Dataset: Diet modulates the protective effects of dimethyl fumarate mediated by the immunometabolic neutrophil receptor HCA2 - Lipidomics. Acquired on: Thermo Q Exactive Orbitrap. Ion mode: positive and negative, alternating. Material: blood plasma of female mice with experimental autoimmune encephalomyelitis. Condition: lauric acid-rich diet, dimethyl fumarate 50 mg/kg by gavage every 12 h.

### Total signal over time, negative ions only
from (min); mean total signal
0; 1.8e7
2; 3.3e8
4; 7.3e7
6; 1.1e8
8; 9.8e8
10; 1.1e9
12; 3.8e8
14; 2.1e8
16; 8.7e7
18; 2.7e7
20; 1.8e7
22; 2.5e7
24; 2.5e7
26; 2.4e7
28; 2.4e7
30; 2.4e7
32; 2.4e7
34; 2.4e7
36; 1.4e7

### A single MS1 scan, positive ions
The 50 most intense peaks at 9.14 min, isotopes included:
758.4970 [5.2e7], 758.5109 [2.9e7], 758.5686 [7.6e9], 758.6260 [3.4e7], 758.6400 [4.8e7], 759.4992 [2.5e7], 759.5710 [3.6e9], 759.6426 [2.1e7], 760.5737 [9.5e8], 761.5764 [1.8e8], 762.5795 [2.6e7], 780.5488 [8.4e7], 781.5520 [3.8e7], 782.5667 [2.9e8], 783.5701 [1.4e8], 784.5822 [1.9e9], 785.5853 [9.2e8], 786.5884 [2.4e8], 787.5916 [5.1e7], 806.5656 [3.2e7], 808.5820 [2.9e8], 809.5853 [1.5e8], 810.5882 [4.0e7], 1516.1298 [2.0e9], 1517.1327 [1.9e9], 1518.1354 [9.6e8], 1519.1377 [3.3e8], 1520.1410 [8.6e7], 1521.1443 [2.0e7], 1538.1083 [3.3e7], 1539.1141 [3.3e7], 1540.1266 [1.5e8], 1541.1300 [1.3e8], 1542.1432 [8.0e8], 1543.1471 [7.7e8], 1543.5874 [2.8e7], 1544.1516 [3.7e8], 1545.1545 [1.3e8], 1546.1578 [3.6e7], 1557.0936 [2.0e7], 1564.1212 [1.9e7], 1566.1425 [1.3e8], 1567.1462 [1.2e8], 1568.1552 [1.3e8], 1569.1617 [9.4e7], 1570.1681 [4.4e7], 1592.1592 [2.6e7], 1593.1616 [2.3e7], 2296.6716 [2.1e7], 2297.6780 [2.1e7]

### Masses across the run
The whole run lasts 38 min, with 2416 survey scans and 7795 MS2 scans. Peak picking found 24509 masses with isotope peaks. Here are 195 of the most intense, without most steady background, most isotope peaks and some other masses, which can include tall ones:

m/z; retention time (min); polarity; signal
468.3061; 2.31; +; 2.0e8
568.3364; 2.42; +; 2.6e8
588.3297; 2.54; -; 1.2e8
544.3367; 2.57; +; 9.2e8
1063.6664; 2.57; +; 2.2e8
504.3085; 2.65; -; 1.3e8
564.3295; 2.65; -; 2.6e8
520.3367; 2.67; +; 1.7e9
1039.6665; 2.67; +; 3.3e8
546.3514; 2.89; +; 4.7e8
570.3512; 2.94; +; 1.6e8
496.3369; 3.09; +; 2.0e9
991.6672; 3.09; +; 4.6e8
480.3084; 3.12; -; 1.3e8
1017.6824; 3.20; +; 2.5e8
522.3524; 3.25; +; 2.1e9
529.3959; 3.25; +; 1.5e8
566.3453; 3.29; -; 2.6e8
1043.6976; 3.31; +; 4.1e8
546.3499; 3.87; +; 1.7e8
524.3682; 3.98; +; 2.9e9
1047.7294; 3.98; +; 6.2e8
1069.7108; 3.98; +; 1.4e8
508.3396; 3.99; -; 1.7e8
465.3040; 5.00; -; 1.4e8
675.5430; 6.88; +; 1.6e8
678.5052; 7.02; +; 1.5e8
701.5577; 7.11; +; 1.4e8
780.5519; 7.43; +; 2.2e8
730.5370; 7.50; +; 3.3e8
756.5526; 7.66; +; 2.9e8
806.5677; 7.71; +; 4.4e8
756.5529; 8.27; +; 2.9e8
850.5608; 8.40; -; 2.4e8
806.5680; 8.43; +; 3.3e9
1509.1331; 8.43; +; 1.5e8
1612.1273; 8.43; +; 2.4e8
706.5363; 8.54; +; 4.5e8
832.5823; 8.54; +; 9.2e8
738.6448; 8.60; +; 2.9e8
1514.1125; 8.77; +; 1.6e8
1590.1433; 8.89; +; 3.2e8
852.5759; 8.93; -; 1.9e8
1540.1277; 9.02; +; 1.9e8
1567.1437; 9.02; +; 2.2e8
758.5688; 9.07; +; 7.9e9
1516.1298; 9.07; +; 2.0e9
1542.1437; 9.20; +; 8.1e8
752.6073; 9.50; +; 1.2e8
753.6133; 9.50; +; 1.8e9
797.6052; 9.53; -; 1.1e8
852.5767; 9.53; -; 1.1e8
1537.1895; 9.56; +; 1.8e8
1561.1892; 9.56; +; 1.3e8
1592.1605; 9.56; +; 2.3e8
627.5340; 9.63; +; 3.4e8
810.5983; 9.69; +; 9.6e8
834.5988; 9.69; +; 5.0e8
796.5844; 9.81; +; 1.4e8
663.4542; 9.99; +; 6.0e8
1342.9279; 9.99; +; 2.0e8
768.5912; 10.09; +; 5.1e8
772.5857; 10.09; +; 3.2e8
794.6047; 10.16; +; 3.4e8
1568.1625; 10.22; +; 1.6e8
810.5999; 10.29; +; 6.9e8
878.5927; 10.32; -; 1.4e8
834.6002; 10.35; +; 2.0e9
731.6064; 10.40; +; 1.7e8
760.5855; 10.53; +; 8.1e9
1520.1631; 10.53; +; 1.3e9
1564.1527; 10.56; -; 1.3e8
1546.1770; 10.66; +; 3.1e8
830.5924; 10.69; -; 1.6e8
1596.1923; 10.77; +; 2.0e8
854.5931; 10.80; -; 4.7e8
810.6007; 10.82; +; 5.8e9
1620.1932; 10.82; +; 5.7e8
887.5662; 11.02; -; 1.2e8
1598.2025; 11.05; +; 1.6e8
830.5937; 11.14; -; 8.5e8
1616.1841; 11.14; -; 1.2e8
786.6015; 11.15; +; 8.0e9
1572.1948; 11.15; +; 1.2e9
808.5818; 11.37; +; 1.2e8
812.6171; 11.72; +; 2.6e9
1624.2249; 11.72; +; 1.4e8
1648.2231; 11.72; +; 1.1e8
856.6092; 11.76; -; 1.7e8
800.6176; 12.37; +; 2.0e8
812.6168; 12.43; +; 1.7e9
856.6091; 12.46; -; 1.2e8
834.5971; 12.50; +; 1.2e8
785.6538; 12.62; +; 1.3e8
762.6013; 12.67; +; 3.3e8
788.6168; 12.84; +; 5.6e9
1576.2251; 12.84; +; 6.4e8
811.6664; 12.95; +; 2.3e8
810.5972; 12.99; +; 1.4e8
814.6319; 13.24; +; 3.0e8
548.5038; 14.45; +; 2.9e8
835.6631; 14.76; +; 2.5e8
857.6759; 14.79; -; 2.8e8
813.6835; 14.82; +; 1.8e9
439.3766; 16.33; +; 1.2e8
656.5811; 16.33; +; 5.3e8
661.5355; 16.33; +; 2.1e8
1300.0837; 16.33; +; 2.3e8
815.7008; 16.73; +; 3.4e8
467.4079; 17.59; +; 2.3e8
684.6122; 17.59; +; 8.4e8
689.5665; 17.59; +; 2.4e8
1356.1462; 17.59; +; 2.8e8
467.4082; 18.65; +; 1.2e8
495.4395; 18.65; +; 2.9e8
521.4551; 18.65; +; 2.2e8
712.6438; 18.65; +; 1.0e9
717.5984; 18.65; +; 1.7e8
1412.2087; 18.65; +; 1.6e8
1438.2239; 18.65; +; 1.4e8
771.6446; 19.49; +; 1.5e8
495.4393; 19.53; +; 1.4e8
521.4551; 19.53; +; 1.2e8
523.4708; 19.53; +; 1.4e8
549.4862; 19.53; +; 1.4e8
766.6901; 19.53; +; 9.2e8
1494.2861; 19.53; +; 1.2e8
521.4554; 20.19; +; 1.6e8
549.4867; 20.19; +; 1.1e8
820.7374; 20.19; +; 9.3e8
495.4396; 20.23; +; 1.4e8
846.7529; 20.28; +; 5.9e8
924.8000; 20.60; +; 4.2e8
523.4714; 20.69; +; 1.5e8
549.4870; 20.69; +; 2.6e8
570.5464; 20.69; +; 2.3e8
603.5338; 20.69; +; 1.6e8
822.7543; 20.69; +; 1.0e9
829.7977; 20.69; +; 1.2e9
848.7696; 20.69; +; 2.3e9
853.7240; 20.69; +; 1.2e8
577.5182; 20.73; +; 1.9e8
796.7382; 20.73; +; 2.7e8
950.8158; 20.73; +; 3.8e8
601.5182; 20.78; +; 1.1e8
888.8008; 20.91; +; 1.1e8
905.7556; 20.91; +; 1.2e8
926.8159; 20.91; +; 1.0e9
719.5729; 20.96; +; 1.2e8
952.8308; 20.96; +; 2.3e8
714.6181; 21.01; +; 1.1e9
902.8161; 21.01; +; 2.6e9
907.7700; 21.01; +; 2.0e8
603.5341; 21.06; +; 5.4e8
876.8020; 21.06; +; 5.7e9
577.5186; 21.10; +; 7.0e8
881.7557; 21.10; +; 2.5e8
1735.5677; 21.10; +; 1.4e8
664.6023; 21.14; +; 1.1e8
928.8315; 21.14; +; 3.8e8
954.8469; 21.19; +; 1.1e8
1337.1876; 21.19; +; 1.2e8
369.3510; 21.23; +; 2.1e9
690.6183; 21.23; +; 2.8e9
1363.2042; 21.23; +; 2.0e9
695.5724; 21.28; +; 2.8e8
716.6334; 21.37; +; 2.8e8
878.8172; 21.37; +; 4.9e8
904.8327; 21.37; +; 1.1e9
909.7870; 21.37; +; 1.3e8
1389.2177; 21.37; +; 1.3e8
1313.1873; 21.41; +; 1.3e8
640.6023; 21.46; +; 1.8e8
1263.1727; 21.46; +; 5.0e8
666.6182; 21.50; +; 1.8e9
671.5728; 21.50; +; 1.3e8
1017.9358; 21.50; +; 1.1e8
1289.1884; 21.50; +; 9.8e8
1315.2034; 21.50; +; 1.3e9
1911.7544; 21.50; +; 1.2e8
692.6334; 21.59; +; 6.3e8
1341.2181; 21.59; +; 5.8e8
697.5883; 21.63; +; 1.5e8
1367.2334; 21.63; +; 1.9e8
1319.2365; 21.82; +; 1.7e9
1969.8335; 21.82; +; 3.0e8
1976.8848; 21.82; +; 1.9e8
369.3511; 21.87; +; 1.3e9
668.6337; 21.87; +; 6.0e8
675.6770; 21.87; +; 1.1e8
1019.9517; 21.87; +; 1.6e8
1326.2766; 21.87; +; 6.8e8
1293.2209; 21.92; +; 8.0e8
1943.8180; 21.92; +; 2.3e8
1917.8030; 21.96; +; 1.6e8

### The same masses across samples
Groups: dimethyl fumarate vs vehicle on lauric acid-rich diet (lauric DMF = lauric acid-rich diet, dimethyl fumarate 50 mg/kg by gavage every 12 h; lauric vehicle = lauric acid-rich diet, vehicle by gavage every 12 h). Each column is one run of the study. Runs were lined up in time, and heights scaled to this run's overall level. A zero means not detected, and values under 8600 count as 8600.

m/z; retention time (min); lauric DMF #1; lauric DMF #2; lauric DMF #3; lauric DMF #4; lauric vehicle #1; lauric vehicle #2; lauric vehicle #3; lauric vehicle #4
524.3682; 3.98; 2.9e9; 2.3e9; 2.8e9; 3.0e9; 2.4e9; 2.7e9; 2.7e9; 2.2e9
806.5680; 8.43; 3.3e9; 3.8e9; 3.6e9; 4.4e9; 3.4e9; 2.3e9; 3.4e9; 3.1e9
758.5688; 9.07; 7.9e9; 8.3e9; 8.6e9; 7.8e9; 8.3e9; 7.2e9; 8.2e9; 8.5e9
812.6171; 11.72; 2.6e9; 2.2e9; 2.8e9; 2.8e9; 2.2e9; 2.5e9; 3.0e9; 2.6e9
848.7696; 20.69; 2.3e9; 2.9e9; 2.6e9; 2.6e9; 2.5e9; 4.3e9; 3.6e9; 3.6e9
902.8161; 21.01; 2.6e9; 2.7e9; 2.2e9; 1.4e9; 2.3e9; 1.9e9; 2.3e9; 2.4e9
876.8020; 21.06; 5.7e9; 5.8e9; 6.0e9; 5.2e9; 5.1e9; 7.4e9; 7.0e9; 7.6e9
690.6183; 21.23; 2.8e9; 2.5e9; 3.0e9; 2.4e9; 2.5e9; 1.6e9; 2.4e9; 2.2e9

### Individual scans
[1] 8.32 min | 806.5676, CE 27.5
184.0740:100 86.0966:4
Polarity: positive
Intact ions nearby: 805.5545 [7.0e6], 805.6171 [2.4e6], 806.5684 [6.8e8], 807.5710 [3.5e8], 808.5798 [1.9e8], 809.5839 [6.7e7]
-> [M+H]+ of PC 38:6, C46H80NO8P. Confidence 0.97.
Peak formulas, by exact mass:
- m/z 86.0966 C5H12N+
- m/z 184.0740 C5H15NO4P+

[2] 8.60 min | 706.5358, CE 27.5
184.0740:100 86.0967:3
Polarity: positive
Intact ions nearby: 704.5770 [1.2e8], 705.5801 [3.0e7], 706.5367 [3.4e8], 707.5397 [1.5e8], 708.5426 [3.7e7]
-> [M+H]+ of PC 30:0, C38H76NO8P. Confidence 0.93.
Peak formulas, by exact mass:
- m/z 184.0740 C5H15NO4P+

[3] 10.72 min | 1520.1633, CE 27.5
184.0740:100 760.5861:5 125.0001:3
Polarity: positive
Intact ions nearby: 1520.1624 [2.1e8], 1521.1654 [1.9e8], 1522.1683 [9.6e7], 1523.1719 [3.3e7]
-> Likely the lipid PC 34:1 (C42H82NO8P, [2M+H]+). This ion alone may not settle the call. Confidence 0.87.
Peak formulas, by exact mass:
- m/z 184.0740 C5H15NO4P+

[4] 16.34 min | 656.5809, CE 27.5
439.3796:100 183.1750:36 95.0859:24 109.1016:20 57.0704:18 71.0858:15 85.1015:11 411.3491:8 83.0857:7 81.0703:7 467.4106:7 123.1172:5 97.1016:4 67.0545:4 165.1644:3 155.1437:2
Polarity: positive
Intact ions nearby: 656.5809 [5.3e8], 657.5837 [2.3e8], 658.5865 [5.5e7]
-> Level 3: TG 36:0 | C39H74O6 | [M+NH4]+. Sum composition; the individual chains are not resolved.
Peak formulas, by exact mass:
- m/z 57.0704 C4H9+
- m/z 71.0858 C5H11+
- m/z 81.0703 C6H9+
- m/z 83.0857 C6H11+
- m/z 85.1015 C6H13+
- m/z 95.0859 C7H11+
- m/z 109.1016 C8H13+
- m/z 123.1172 C9H15+
- m/z 183.1750 C12H23O+
- m/z 411.3491 C25H47O4+
- m/z 439.3796 C27H51O4+
- m/z 467.4106 C29H55O4+

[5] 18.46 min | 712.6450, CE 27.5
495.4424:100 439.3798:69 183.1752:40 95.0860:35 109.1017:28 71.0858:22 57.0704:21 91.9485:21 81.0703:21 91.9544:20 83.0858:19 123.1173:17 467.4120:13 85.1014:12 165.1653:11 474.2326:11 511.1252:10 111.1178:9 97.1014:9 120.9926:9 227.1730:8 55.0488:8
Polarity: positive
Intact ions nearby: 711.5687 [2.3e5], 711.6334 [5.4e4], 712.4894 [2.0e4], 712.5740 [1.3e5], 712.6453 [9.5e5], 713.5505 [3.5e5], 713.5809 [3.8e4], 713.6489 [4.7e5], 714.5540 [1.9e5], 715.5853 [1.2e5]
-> Level 3: TG 40:0 | C43H82O6 | [M+NH4]+.
Peak formulas, by exact mass:
- m/z 57.0704 C4H9+
- m/z 71.0858 C5H11+
- m/z 81.0703 C6H9+
- m/z 83.0858 C6H11+
- m/z 85.1014 C6H13+
- m/z 95.0860 C7H11+
- m/z 97.1014 C7H13+
- m/z 109.1017 C8H13+
- m/z 111.1178 C8H15+
- m/z 123.1173 C9H15+
- m/z 165.1653 C12H21+
- m/z 183.1752 C12H23O+
- m/z 439.3798 C27H51O4+
- m/z 467.4120 C29H55O4+
- m/z 495.4424 C31H59O4+

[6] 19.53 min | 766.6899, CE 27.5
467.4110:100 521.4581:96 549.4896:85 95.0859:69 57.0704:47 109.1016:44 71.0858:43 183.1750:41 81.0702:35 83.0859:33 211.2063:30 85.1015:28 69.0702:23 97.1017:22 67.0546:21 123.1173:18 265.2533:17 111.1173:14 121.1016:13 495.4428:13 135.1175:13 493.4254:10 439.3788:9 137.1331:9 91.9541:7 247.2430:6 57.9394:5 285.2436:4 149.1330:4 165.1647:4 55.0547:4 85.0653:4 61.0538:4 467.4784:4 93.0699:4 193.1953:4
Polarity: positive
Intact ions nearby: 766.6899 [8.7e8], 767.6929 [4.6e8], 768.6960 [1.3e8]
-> Lipid: TG 44:1 (C47H88O6, [M+NH4]+). Sum composition; the individual chains are not resolved.
Peak formulas, by exact mass:
- m/z 55.0547 C4H7+
- m/z 57.0704 C4H9+
- m/z 67.0546 C5H7+
- m/z 69.0702 C5H9+
- m/z 71.0858 C5H11+
- m/z 81.0702 C6H9+
- m/z 83.0859 C6H11+
- m/z 85.1015 C6H13+
- m/z 95.0859 C7H11+
- m/z 97.1017 C7H13+
- m/z 109.1016 C8H13+
- m/z 111.1173 C8H15+
- m/z 121.1016 C9H13+
- m/z 123.1173 C9H15+
- m/z 135.1175 C10H15+
- m/z 137.1331 C10H17+
- m/z 149.1330 C11H17+
- m/z 165.1647 C12H21+
- m/z 183.1750 C12H23O+
- m/z 211.2063 C14H27O+
- m/z 247.2430 C18H31+
- m/z 265.2533 C18H33O+
- m/z 285.2436 C17H33O3+
- m/z 439.3788 C27H51O4+
- m/z 467.4110 C29H55O4+
- m/z 493.4254 C31H57O4+
- m/z 495.4428 C31H59O4+
- m/z 521.4581 C33H61O4+
- m/z 549.4896 C35H65O4+

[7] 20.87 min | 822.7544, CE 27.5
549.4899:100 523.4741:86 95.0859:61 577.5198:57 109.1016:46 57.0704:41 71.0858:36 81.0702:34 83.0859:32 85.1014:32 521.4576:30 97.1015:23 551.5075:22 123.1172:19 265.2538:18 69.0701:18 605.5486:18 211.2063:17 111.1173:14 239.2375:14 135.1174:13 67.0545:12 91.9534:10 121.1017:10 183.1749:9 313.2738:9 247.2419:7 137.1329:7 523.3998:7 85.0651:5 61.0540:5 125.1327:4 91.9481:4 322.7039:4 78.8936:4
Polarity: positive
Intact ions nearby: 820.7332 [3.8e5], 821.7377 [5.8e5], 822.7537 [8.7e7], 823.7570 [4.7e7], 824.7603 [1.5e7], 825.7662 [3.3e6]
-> [M+NH4]+ of TG 48:1, C51H96O6 (rule-based lipid annotation).
Peak formulas, by exact mass:
- m/z 57.0704 C4H9+
- m/z 67.0545 C5H7+
- m/z 69.0701 C5H9+
- m/z 71.0858 C5H11+
- m/z 81.0702 C6H9+
- m/z 83.0859 C6H11+
- m/z 85.0651 C5H9O+
- m/z 85.1014 C6H13+
- m/z 95.0859 C7H11+
- m/z 97.1015 C7H13+
- m/z 109.1016 C8H13+
- m/z 111.1173 C8H15+
- m/z 121.1017 C9H13+
- m/z 123.1172 C9H15+
- m/z 125.1327 C9H17+
- m/z 135.1174 C10H15+
- m/z 137.1329 C10H17+
- m/z 183.1749 C12H23O+
- m/z 211.2063 C14H27O+
- m/z 239.2375 C16H31O+
- m/z 247.2419 C18H31+
- m/z 265.2538 C18H33O+
- m/z 313.2738 C19H37O3+
- m/z 521.4576 C33H61O4+
- m/z 523.4741 C33H63O4+
- m/z 549.4899 C35H65O4+
- m/z 551.5075 C35H67O4+
- m/z 577.5198 C37H69O4+
- m/z 605.5486 C39H73O4+

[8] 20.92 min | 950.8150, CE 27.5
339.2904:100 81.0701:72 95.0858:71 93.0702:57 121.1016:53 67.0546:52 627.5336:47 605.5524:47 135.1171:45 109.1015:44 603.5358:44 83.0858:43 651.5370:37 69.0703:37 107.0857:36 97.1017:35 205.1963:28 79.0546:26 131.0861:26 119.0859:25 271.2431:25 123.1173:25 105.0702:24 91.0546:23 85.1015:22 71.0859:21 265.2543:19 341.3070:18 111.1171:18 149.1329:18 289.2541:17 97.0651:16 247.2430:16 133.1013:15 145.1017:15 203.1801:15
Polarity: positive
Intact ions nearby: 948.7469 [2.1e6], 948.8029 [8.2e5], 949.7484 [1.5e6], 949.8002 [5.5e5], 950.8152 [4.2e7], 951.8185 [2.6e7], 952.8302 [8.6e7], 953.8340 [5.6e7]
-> [M+NH4]+ of TG 58:7, C61H104O6 (rule-based lipid annotation).
Peak formulas, by exact mass:
- m/z 67.0546 C5H7+
- m/z 69.0703 C5H9+
- m/z 71.0859 C5H11+
- m/z 79.0546 C6H7+
- m/z 81.0701 C6H9+
- m/z 83.0858 C6H11+
- m/z 85.1015 C6H13+
- m/z 91.0546 C7H7+
- m/z 93.0702 C7H9+
- m/z 95.0858 C7H11+
- m/z 97.0651 C6H9O+
- m/z 97.1017 C7H13+
- m/z 105.0702 C8H9+
- m/z 107.0857 C8H11+
- m/z 109.1015 C8H13+
- m/z 111.1171 C8H15+
- m/z 119.0859 C9H11+
- m/z 121.1016 C9H13+
- m/z 123.1173 C9H15+
- m/z 131.0861 C10H11+
- m/z 133.1013 C10H13+
- m/z 135.1171 C10H15+
- m/z 145.1017 C11H13+
- m/z 149.1329 C11H17+
- m/z 203.1801 C15H23+
- m/z 205.1963 C15H25+
- m/z 247.2430 C18H31+
- m/z 265.2543 C18H33O+
- m/z 271.2431 C20H31+
- m/z 289.2541 C20H33O+
- m/z 339.2904 C21H39O3+
- m/z 341.3070 C21H41O3+
- m/z 603.5358 C39H71O4+
- m/z 605.5524 C39H73O4+
- m/z 627.5336 C41H71O4+
- m/z 651.5370 C43H71O4+

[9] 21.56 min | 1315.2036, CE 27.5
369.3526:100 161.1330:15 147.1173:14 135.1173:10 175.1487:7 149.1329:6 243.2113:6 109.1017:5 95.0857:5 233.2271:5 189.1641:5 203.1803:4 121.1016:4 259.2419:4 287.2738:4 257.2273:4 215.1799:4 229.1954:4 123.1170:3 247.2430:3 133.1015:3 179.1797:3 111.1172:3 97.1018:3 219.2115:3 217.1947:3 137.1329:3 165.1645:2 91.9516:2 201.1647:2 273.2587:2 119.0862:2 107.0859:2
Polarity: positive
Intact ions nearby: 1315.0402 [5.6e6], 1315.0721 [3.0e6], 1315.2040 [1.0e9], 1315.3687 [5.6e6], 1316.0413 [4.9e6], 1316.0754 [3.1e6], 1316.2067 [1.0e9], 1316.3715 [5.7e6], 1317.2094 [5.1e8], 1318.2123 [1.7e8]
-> [2M+NH4]+ of CE 18:2, C45H76O2. This ion alone may not settle the call. Confidence 0.91.
Peak formulas, by exact mass:
- m/z 95.0857 C7H11+
- m/z 109.1017 C8H13+
- m/z 121.1016 C9H13+
- m/z 135.1173 C10H15+
- m/z 147.1173 C11H15+
- m/z 149.1329 C11H17+
- m/z 161.1330 C12H17+
- m/z 175.1487 C13H19+
- m/z 189.1641 C14H21+
- m/z 203.1803 C15H23+
- m/z 233.2271 C17H29+
- m/z 243.2113 C18H27+
- m/z 259.2419 C19H31+
- m/z 287.2738 C21H35+
- m/z 369.3526 C27H45+

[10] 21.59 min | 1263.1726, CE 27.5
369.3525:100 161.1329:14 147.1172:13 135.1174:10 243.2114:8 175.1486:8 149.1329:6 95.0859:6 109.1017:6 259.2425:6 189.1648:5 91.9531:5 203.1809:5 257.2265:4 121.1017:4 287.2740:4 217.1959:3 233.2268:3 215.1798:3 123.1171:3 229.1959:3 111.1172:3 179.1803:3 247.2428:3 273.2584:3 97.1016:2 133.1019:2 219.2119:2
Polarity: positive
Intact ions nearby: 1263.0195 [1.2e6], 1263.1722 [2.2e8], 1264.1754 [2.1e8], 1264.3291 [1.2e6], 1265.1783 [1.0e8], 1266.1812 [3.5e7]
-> [2M+NH4]+ of CE 16:1, C43H74O2. This ion alone may not settle the call. Confidence 0.91.
Peak formulas, by exact mass:
- m/z 95.0859 C7H11+
- m/z 109.1017 C8H13+
- m/z 135.1174 C10H15+
- m/z 147.1172 C11H15+
- m/z 149.1329 C11H17+
- m/z 161.1329 C12H17+
- m/z 175.1486 C13H19+
- m/z 189.1648 C14H21+
- m/z 203.1809 C15H23+
- m/z 243.2114 C18H27+
- m/z 257.2265 C19H29+
- m/z 259.2425 C19H31+
- m/z 369.3525 C27H45+

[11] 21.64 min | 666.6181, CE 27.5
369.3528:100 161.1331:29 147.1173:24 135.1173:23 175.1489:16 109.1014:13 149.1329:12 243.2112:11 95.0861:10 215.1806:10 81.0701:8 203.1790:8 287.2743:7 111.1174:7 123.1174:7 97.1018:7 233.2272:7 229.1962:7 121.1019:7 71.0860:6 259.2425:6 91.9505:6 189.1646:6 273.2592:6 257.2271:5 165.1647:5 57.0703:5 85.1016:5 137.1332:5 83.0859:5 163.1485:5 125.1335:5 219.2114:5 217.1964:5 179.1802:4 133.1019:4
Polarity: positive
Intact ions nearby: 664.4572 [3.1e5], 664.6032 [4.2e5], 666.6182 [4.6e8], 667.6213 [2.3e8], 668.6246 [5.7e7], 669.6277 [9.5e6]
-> Comes out with scan 9, and the two masses fit one molecule, C45H76O2, as [2M+NH4]+ there and [M+NH4]+ here. Level 3: CE 18:2 | C45H76O2 | [M+NH4]+.
Peak formulas, by exact mass:
- m/z 57.0703 C4H9+
- m/z 71.0860 C5H11+
- m/z 81.0701 C6H9+
- m/z 83.0859 C6H11+
- m/z 85.1016 C6H13+
- m/z 95.0861 C7H11+
- m/z 97.1018 C7H13+
- m/z 109.1014 C8H13+
- m/z 111.1174 C8H15+
- m/z 121.1019 C9H13+
- m/z 123.1174 C9H15+
- m/z 125.1335 C9H17+
- m/z 133.1019 C10H13+
- m/z 135.1173 C10H15+
- m/z 137.1332 C10H17+
- m/z 147.1173 C11H15+
- m/z 149.1329 C11H17+
- m/z 161.1331 C12H17+
- m/z 163.1485 C12H19+
- m/z 165.1647 C12H21+
- m/z 175.1489 C13H19+
- m/z 179.1802 C13H23+
- m/z 189.1646 C14H21+
- m/z 203.1790 C15H23+
- m/z 215.1806 C16H23+
- m/z 217.1964 C16H25+
- m/z 219.2114 C16H27+
- m/z 229.1962 C17H25+
- m/z 233.2272 C17H29+
- m/z 243.2112 C18H27+
- m/z 257.2271 C19H29+
- m/z 259.2425 C19H31+
- m/z 273.2592 C20H33+
- m/z 287.2743 C21H35+
- m/z 369.3528 C27H45+

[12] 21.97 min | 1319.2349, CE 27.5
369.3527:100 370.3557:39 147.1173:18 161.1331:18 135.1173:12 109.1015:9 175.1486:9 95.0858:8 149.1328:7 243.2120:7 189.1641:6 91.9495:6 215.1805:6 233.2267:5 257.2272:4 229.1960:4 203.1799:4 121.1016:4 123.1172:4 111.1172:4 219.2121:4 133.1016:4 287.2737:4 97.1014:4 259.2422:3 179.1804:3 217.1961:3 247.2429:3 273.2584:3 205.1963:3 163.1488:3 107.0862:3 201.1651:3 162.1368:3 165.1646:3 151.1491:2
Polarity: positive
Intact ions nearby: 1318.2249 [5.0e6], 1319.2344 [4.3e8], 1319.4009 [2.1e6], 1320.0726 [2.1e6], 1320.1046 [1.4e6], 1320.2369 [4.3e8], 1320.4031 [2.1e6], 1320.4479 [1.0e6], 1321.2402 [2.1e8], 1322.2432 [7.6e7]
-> Likely the lipid CE 18:1 (C45H78O2, [2M+NH4]+). This ion alone may not settle the call. Confidence 0.71.
Peak formulas, by exact mass:
- m/z 95.0858 C7H11+
- m/z 109.1015 C8H13+
- m/z 111.1172 C8H15+
- m/z 121.1016 C9H13+
- m/z 123.1172 C9H15+
- m/z 135.1173 C10H15+
- m/z 147.1173 C11H15+
- m/z 149.1328 C11H17+
- m/z 161.1331 C12H17+
- m/z 175.1486 C13H19+
- m/z 189.1641 C14H21+
- m/z 203.1799 C15H23+
- m/z 215.1805 C16H23+
- m/z 229.1960 C17H25+
- m/z 233.2267 C17H29+
- m/z 243.2120 C18H27+
- m/z 257.2272 C19H29+
- m/z 369.3527 C27H45+

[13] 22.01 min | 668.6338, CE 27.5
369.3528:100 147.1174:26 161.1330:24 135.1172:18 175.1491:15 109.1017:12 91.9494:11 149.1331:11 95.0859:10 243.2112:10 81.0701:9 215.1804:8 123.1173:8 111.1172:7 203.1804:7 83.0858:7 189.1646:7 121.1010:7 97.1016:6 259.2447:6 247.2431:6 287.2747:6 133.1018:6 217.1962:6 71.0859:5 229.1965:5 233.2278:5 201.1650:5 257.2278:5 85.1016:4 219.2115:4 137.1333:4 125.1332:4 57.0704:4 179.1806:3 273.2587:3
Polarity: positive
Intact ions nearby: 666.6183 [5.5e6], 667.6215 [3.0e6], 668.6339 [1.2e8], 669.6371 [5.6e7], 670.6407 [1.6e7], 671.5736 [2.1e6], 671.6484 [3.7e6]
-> cholesteryl ester; CE 18:1; C45H78O2; [M+NH4]+.
Peak formulas, by exact mass:
- m/z 71.0859 C5H11+
- m/z 81.0701 C6H9+
- m/z 83.0858 C6H11+
- m/z 85.1016 C6H13+
- m/z 95.0859 C7H11+
- m/z 97.1016 C7H13+
- m/z 109.1017 C8H13+
- m/z 111.1172 C8H15+
- m/z 121.1010 C9H13+
- m/z 123.1173 C9H15+
- m/z 133.1018 C10H13+
- m/z 135.1172 C10H15+
- m/z 147.1174 C11H15+
- m/z 149.1331 C11H17+
- m/z 161.1330 C12H17+
- m/z 175.1491 C13H19+
- m/z 189.1646 C14H21+
- m/z 201.1650 C15H21+
- m/z 203.1804 C15H23+
- m/z 215.1804 C16H23+
- m/z 217.1962 C16H25+
- m/z 219.2115 C16H27+
- m/z 229.1965 C17H25+
- m/z 233.2278 C17H29+
- m/z 243.2112 C18H27+
- m/z 247.2431 C18H31+
- m/z 257.2278 C19H29+
- m/z 259.2447 C19H31+
- m/z 287.2747 C21H35+
- m/z 369.3528 C27H45+

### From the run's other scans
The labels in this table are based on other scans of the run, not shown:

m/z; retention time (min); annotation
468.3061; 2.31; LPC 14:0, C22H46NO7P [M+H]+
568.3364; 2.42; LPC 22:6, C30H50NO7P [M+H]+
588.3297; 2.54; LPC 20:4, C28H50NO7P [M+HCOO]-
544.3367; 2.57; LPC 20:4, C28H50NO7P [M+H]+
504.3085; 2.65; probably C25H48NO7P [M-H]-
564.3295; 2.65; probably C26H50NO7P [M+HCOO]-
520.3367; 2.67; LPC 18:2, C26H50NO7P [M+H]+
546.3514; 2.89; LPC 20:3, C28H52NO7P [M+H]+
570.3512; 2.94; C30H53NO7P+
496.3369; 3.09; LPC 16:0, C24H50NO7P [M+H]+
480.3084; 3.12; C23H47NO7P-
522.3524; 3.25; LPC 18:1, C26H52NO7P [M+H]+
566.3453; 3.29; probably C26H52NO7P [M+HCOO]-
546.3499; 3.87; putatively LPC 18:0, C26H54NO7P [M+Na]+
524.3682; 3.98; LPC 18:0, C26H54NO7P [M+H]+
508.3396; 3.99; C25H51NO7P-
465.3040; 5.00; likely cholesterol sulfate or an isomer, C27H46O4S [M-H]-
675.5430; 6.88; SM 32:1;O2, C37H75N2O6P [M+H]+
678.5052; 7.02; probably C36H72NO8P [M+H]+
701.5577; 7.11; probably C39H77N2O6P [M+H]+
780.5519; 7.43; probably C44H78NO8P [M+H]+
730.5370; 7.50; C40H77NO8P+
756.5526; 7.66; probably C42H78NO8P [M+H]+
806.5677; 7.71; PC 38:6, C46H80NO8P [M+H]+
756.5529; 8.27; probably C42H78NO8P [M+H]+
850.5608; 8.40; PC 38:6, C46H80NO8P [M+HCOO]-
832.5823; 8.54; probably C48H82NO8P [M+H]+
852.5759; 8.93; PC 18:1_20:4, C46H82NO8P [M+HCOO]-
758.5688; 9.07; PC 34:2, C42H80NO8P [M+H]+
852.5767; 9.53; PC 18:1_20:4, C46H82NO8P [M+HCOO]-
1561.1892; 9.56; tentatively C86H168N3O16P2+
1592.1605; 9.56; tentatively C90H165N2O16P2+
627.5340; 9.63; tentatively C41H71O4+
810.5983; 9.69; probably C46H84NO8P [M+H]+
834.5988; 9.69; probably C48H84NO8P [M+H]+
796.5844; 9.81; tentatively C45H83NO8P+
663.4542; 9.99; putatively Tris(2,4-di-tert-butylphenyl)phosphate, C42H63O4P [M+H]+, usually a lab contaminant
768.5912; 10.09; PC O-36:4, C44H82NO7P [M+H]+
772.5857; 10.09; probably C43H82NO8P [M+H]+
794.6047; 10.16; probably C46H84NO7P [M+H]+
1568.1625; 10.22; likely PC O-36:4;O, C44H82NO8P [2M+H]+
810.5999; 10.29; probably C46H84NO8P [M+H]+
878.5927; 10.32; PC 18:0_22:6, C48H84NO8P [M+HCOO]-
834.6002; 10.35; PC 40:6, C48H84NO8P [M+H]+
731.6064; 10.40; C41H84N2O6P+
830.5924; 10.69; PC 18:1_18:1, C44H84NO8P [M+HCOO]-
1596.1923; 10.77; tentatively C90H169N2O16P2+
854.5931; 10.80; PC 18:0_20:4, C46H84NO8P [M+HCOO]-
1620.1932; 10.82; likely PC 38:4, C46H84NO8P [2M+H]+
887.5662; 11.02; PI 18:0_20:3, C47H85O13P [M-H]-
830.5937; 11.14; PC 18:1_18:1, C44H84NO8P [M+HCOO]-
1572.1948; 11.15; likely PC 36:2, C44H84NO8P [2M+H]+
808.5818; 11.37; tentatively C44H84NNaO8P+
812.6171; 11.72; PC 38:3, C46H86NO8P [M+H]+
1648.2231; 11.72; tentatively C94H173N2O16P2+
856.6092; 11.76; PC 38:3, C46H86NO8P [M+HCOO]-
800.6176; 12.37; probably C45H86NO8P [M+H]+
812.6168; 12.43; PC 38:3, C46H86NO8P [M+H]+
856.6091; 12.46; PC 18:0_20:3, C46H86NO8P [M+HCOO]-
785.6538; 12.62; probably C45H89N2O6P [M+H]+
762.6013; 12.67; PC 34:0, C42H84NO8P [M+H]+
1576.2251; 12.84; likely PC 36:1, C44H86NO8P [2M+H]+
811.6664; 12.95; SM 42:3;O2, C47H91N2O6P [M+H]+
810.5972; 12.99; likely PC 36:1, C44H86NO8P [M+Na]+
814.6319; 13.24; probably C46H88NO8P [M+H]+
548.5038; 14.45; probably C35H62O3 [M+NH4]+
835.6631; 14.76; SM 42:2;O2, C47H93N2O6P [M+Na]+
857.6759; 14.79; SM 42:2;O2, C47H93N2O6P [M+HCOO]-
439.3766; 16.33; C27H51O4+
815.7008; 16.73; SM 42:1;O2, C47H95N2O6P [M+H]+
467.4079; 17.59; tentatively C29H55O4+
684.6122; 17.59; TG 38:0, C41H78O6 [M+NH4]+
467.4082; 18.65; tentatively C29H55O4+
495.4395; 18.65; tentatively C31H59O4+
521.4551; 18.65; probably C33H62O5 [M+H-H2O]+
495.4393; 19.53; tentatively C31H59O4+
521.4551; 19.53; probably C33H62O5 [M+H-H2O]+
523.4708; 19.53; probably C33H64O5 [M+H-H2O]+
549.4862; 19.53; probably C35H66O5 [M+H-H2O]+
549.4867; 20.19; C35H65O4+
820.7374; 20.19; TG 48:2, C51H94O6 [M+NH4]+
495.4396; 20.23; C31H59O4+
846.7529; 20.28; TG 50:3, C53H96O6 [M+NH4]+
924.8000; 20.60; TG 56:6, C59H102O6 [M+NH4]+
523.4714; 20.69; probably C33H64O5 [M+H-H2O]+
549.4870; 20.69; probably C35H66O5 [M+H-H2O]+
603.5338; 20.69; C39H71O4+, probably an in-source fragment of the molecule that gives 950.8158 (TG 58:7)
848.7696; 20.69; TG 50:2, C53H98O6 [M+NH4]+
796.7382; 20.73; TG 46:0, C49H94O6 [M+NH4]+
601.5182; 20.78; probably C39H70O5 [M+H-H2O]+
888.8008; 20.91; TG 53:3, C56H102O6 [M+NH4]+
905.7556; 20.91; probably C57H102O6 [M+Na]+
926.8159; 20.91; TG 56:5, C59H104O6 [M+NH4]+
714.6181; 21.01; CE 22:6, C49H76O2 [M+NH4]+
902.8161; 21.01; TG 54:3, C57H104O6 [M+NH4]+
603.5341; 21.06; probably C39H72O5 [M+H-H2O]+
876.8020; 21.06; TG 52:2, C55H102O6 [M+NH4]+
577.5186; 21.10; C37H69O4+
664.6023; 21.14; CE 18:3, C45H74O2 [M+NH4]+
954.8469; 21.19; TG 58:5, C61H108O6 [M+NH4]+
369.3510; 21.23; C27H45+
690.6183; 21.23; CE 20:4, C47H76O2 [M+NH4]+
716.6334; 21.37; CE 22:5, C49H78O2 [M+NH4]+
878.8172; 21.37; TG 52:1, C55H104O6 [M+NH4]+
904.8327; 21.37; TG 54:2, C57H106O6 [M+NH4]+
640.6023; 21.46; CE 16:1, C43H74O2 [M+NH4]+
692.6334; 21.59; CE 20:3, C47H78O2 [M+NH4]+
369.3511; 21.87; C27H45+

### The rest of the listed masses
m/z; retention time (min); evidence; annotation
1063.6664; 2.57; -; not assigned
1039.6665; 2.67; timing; probably [2M+H]+ of the molecule that gives 520.3367 (LPC 18:2)
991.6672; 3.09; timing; probably [2M+H]+ of the molecule that gives 496.3369 (LPC 16:0)
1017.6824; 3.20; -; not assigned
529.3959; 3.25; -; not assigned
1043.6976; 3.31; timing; probably [2M+H]+ of the molecule that gives 522.3524 (LPC 18:1)
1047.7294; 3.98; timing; probably [2M+H]+ of the molecule that gives 524.3682 (LPC 18:0)
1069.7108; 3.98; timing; probably [2M+Na]+ of the molecule that gives 524.3682 (LPC 18:0)
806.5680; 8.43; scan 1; PC 38:6, C46H80NO8P [M+H]+
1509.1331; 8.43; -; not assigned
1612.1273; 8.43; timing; probably [2M+H]+ of the molecule that gives 806.5680 (PC 38:6)
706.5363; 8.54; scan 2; PC 30:0, C38H76NO8P [M+H]+
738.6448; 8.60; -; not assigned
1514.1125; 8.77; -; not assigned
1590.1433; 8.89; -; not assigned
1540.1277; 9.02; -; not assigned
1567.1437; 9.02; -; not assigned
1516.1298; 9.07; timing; probably [2M+H]+ of the molecule that gives 758.5688 (PC 34:2)
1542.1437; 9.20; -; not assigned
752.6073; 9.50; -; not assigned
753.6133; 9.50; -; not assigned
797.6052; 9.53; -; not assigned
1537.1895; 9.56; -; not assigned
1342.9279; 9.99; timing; probably [2M+NH4]+ of the molecule that gives 663.4542 (putatively Tris(2,4-di-tert-butylphenyl)phosphate), usually a lab contaminant
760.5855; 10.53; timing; probably [M+H]+ of the molecule that gives 1520.1631 (likely PC 34:1)
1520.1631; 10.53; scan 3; likely PC 34:1, C42H82NO8P [2M+H]+
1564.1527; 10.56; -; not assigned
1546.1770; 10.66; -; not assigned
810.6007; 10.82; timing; probably [M+H]+ of the molecule that gives 1620.1932 (likely PC 38:4)
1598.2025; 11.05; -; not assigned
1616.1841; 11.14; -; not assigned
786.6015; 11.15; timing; probably [M+H]+ of the molecule that gives 1572.1948 (likely PC 36:2)
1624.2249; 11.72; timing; probably [2M+H]+ of the molecule that gives 812.6171 (PC 38:3)
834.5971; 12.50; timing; probably [M+Na]+ of the molecule that gives 812.6168 (PC 38:3)
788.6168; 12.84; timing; probably [M+H]+ of the molecule that gives 1576.2251 (likely PC 36:1)
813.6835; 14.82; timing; probably [M+H]+ of the molecule that gives 835.6631 (SM 42:2;O2)
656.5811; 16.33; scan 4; TG 36:0, C39H74O6 [M+NH4]+
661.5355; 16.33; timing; probably [M+Na]+ of the molecule that gives 656.5811 (TG 36:0)
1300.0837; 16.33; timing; probably [2M+Na]+ of the molecule that gives 656.5811 (TG 36:0)
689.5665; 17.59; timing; probably [M+Na]+ of the molecule that gives 684.6122 (TG 38:0)
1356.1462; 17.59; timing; probably [2M+Na]+ of the molecule that gives 684.6122 (TG 38:0)
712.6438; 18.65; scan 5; TG 40:0, C43H82O6 [M+NH4]+
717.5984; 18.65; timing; probably [M+Na]+ of the molecule that gives 712.6438 (TG 40:0)
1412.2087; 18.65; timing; probably [2M+Na]+ of the molecule that gives 712.6438 (TG 40:0)
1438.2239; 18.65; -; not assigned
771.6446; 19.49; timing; probably [M+Na]+ of the molecule that gives 766.6901 (TG 44:1)
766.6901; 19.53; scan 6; TG 44:1, C47H88O6 [M+NH4]+
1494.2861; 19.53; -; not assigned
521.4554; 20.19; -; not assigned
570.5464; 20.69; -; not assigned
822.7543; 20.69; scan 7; TG 48:1, C51H96O6 [M+NH4]+
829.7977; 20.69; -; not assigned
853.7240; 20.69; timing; probably [M+Na]+ of the molecule that gives 848.7696 (TG 50:2)
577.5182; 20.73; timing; probably an in-source fragment of the molecule that gives 822.7543 (TG 48:1)
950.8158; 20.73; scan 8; TG 58:7, C61H104O6 [M+NH4]+
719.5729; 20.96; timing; probably [M+Na]+ of the molecule that gives 714.6181 (CE 22:6)
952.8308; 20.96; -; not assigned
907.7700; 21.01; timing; probably [M+Na]+ of the molecule that gives 902.8161 (TG 54:3)
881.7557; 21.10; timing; probably [M+Na]+ of the molecule that gives 876.8020 (TG 52:2)
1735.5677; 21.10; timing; probably [2M+NH4]+ of the molecule that gives 876.8020 (TG 52:2)
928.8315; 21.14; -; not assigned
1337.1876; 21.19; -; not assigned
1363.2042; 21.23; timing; probably [2M+NH4]+ of the molecule that gives 690.6183 (CE 20:4)
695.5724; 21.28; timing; probably [M+Na]+ of the molecule that gives 690.6183 (CE 20:4)
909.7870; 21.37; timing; probably [M+Na]+ of the molecule that gives 904.8327 (TG 54:2)
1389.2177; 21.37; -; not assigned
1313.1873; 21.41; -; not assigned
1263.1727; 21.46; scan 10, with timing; probably [2M+NH4]+ of the molecule that gives 640.6023 (CE 16:1)
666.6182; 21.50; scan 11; CE 18:2, C45H76O2 [M+NH4]+
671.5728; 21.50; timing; probably [M+Na]+ of the molecule that gives 666.6182 (CE 18:2)
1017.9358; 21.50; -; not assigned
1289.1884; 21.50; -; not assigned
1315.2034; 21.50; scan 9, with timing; probably [2M+NH4]+ of the molecule that gives 666.6182 (CE 18:2)
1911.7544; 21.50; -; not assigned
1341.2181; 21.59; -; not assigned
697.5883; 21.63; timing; probably [M+Na]+ of the molecule that gives 692.6334 (CE 20:3)
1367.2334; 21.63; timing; probably [2M+NH4]+ of the molecule that gives 692.6334 (CE 20:3)
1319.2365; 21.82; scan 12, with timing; probably [2M+NH4]+ of the molecule that gives 668.6337 (CE 18:1)
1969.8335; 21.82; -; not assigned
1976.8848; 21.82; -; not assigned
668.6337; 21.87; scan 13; CE 18:1, C45H78O2 [M+NH4]+
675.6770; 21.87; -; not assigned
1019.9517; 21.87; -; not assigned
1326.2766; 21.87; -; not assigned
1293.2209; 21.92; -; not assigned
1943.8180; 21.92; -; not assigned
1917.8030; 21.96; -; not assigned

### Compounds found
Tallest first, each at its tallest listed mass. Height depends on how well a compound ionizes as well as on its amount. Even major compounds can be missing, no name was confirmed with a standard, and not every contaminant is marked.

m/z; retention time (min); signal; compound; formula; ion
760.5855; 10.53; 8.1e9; likely PC 34:1; C42H82NO8P; probably [M+H]+
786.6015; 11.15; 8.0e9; likely PC 36:2; C44H84NO8P; probably [M+H]+
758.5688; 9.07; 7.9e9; PC 34:2; C42H80NO8P; [M+H]+
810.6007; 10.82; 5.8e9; likely PC 38:4; C46H84NO8P; probably [M+H]+
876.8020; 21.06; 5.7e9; TG 52:2; C55H102O6; [M+NH4]+
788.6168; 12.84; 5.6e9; likely PC 36:1; C44H86NO8P; probably [M+H]+
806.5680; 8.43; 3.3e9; PC 38:6; C46H80NO8P; [M+H]+
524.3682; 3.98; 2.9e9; LPC 18:0; C26H54NO7P; [M+H]+
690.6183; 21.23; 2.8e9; CE 20:4; C47H76O2; [M+NH4]+
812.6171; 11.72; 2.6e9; PC 38:3; C46H86NO8P; [M+H]+
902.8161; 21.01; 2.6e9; TG 54:3; C57H104O6; [M+NH4]+
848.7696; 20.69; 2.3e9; TG 50:2; C53H98O6; [M+NH4]+
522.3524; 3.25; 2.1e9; LPC 18:1; C26H52NO7P; [M+H]+
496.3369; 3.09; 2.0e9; LPC 16:0; C24H50NO7P; [M+H]+
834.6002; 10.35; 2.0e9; PC 40:6; C48H84NO8P; [M+H]+
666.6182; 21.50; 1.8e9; CE 18:2; C45H76O2; [M+NH4]+
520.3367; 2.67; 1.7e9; LPC 18:2; C26H50NO7P; [M+H]+
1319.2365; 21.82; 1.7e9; CE 18:1; C45H78O2; probably [2M+NH4]+
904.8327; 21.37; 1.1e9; TG 54:2; C57H106O6; [M+NH4]+
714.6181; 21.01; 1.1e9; CE 22:6; C49H76O2; [M+NH4]+
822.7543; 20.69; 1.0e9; TG 48:1; C51H96O6; [M+NH4]+
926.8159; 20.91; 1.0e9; TG 56:5; C59H104O6; [M+NH4]+
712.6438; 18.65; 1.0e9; TG 40:0; C43H82O6; [M+NH4]+
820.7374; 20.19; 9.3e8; TG 48:2; C51H94O6; [M+NH4]+
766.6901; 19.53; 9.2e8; TG 44:1; C47H88O6; [M+NH4]+
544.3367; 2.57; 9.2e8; LPC 20:4; C28H50NO7P; [M+H]+
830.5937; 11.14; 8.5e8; PC 18:1_18:1; C44H84NO8P; [M+HCOO]-
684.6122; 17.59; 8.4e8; TG 38:0; C41H78O6; [M+NH4]+
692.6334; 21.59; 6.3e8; CE 20:3; C47H78O2; [M+NH4]+
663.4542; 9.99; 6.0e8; putatively Tris(2,4-di-tert-butylphenyl)phosphate, usually a lab contaminant; C42H63O4P; [M+H]+
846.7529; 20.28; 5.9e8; TG 50:3; C53H96O6; [M+NH4]+
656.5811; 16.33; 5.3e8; TG 36:0; C39H74O6; [M+NH4]+
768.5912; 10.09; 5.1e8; PC O-36:4; C44H82NO7P; [M+H]+
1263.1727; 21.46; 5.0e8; CE 16:1; C43H74O2; probably [2M+NH4]+
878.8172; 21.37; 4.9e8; TG 52:1; C55H104O6; [M+NH4]+
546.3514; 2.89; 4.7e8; LPC 20:3; C28H52NO7P; [M+H]+
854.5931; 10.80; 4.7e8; PC 18:0_20:4; C46H84NO8P; [M+HCOO]-
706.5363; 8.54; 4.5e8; PC 30:0; C38H76NO8P; [M+H]+
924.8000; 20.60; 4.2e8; TG 56:6; C59H102O6; [M+NH4]+
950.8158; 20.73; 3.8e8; TG 58:7; C61H104O6; [M+NH4]+
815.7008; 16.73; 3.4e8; SM 42:1;O2; C47H95N2O6P; [M+H]+
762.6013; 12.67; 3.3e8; PC 34:0; C42H84NO8P; [M+H]+

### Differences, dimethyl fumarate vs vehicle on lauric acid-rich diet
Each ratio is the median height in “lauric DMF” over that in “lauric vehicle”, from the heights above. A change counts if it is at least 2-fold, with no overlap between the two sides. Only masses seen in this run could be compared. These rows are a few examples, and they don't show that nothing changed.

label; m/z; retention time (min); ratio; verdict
CE 20:4, C47H76O2 [M+NH4]+; 690.6183; 21.23; 1.2; no clear difference
PC 38:6, C46H80NO8P [M+H]+; 806.5680; 8.43; 1.1; no clear difference
LPC 18:0, C26H54NO7P [M+H]+; 524.3682; 3.98; 1.1; no clear difference
PC 38:3, C46H86NO8P [M+H]+; 812.6171; 11.72; 1.1; no clear difference
TG 54:3, C57H104O6 [M+NH4]+; 902.8161; 21.01; 1; no clear difference
PC 34:2, C42H80NO8P [M+H]+; 758.5688; 9.07; 0.98; no clear difference
TG 52:2, C55H102O6 [M+NH4]+; 876.8020; 21.06; 0.8; no clear difference
TG 50:2, C53H98O6 [M+NH4]+; 848.7696; 20.69; 0.72; no clear difference